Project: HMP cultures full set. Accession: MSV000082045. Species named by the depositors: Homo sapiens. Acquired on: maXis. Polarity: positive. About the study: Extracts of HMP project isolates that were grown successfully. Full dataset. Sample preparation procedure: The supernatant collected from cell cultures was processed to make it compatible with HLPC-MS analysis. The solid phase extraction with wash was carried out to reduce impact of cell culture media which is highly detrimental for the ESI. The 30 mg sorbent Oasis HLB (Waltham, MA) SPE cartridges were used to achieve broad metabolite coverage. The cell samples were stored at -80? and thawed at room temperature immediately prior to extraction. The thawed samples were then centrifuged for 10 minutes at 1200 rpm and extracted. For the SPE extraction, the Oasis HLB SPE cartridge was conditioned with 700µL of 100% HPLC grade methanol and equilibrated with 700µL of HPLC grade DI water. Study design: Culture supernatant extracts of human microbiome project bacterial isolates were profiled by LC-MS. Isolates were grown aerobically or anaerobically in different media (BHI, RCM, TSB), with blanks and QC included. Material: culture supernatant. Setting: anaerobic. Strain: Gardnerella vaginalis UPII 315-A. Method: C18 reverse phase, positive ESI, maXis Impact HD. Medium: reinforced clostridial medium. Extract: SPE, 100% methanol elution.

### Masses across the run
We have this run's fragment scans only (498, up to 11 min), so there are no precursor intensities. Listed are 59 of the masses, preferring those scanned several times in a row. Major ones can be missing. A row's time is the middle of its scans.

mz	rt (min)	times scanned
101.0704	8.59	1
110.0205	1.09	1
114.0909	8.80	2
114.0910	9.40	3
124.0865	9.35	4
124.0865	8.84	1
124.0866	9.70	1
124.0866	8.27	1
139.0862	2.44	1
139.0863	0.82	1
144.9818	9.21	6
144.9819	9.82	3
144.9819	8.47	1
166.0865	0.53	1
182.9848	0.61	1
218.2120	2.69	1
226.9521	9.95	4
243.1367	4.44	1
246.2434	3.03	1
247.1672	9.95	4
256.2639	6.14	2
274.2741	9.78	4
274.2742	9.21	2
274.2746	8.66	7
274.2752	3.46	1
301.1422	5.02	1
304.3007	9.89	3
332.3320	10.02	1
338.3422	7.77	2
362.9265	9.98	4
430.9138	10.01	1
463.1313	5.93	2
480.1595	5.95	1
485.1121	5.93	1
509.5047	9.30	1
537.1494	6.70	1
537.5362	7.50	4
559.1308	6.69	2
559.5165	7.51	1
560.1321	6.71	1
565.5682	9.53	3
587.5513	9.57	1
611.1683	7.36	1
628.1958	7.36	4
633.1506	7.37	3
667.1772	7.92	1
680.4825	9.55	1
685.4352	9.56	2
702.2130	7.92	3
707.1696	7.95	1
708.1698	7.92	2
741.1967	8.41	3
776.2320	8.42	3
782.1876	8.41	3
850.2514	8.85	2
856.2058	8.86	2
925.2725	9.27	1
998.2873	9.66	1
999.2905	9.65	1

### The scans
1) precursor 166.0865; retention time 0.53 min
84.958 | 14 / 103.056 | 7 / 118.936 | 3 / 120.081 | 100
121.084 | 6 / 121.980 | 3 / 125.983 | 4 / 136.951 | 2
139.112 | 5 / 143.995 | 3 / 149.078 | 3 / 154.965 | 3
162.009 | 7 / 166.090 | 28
C9H11NO2, seen as [M+H]+; assigned to Phenylalanine, NC(Cc1ccccc1)C(=O)O. This scan alone may not settle the call. Estimated probability 0.91.
Possible structures for C9H11NO2 [M+H]+ (probability):
  Phenylalanine, NC(Cc1ccccc1)C(=O)O, p=0.91
  none of these, p=0.09
Annotated peaks:
  120.081 = C8H10N+ phenylalanine immonium

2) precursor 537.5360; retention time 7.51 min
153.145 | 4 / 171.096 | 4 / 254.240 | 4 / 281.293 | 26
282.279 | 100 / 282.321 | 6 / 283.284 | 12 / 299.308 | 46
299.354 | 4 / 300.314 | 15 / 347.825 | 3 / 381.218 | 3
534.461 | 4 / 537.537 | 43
[M+H]+ of C34H68N2O2; a weak lead is N-[2-(hexadecanoylamino)ethyl]hexadecanamide, CCCCCCCCCCCCCCCC(=O)NCCNC(=O)CCCCCCCCCCCCCCC or something close to it. This scan alone may not settle the call. Estimated probability 0.63.
Annotated peaks:
  537.537 = precursor
  282.279 = C18H36NO+
  281.293 = C18H37N2+

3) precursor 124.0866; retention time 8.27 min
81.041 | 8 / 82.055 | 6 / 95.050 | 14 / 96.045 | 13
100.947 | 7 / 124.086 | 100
C6H10N3+; most likely C6H9N3 as [M+H]+. No structure assigned.

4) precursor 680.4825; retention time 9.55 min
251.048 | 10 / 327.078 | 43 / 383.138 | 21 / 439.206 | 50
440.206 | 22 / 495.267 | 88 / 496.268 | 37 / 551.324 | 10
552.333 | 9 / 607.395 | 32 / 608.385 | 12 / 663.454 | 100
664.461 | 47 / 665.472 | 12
Likely Tris(2,4-di-tert-butylphenyl)phosphate, CC(C)(C)c1ccc(OP(=O)(Oc2ccc(C(C)(C)C)cc2C(C)(C)C)Oc2ccc(C(C)(C)C)cc2C(C)(C)C)c(C(C)(C)C)c1 (C42H63O4P, [M+NH4]+). Estimated probability 0.74.
Possible structures for C42H63O4P [M+NH4]+ (probability):
  Tris(2,4-di-tert-butylphenyl)phosphate, CC(C)(C)c1ccc(OP(=O)(Oc2ccc(C(C)(C)C)cc2C(C)(C)C)Oc2ccc(C(C)(C)C)cc2C(C)(C)C)c(C(C)(C)C)c1, p=0.74
  none of these, p=0.26
Annotated peaks:
  664.461 = C42H65O4P+•
  663.454 = C42H64O4P+
  608.385 = C37H55NO4P+
  551.324 = C34H48O4P+
  495.267 = C30H40O4P+
  383.138 = C22H24O4P+

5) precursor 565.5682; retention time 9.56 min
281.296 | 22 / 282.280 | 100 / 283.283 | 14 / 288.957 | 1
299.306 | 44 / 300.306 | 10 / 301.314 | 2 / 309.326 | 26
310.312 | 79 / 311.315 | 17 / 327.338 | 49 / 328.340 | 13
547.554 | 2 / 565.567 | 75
Likely N-[2-(hexadecanoylamino)ethyl]octadecanamide, CCCCCCCCCCCCCCCCCC(=O)NCCNC(=O)CCCCCCCCCCCCCCC or a close isomer (C36H72N2O2, [M+H]+). Estimated probability 0.73.
Annotated peaks:
  565.567 = precursor
  327.338 = C20H43N2O+
  310.312 = C20H40NO+
  309.326 = C20H41N2+
  299.306 = C18H39N2O+
  282.280 = C18H36NO+
  281.296 = C18H37N2+

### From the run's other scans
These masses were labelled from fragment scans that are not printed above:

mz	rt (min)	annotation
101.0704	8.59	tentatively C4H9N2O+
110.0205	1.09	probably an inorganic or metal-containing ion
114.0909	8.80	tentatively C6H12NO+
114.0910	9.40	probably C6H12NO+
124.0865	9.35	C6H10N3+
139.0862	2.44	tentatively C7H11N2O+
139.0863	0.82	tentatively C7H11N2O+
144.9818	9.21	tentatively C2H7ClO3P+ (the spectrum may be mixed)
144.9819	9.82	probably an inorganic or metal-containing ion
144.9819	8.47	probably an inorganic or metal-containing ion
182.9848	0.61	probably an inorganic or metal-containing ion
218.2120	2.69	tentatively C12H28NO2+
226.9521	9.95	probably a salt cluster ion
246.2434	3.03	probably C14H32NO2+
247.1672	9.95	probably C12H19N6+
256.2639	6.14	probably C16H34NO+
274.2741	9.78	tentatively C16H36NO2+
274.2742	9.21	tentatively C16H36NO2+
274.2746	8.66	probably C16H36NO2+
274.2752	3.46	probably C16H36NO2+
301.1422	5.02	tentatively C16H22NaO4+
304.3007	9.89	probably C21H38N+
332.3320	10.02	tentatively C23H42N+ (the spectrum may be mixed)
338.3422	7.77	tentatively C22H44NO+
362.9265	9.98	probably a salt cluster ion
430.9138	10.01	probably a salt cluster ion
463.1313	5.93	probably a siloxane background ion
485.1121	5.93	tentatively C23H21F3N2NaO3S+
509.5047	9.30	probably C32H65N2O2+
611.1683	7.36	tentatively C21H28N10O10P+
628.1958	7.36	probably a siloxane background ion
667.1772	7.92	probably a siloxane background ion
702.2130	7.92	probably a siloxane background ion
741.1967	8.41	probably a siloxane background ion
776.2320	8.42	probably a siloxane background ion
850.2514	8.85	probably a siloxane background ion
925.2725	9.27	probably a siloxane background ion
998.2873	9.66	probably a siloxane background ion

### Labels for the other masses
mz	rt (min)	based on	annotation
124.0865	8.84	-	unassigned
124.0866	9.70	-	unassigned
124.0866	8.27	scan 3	probably C6H9N3 [M+H]+
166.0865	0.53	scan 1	likely Phenylalanine, C9H11NO2 [M+H]+
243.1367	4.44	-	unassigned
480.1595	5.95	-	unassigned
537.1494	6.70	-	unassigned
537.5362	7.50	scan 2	tentatively N-[2-(hexadecanoylamino)ethyl]hexadecanamide or an isomer, C34H68N2O2 [M+H]+, usually a lab contaminant
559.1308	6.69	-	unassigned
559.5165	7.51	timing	probably [M+Na]+ of the molecule that gives 537.5362 (tentatively N-[2-(hexadecanoylamino)ethyl]hexadecanamide or an isomer), usually a lab contaminant
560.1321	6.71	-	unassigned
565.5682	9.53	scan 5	likely N-[2-(hexadecanoylamino)ethyl]octadecanamide or an isomer, C36H72N2O2 [M+H]+, usually a lab contaminant
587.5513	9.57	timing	probably [M+Na]+ of the molecule that gives 565.5682 (likely N-[2-(hexadecanoylamino)ethyl]octadecanamide or an isomer), usually a lab contaminant
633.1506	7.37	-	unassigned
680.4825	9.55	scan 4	likely Tris(2,4-di-tert-butylphenyl)phosphate, C42H63O4P [M+NH4]+, usually a lab contaminant
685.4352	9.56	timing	probably [M+Na]+ of the molecule that gives 680.4825 (likely Tris(2,4-di-tert-butylphenyl)phosphate), usually a lab contaminant
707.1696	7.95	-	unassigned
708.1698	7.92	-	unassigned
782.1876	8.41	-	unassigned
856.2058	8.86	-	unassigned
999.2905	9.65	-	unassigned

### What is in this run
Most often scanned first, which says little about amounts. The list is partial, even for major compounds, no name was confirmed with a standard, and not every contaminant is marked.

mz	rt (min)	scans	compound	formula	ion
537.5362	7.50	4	tentatively N-[2-(hexadecanoylamino)ethyl]hexadecanamide or an isomer, usually a lab contaminant	C34H68N2O2	[M+H]+
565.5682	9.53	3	likely N-[2-(hexadecanoylamino)ethyl]octadecanamide or an isomer, usually a lab contaminant	C36H72N2O2	[M+H]+
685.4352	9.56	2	likely Tris(2,4-di-tert-butylphenyl)phosphate, usually a lab contaminant	C42H63O4P	probably [M+Na]+
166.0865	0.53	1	likely Phenylalanine	C9H11NO2	[M+H]+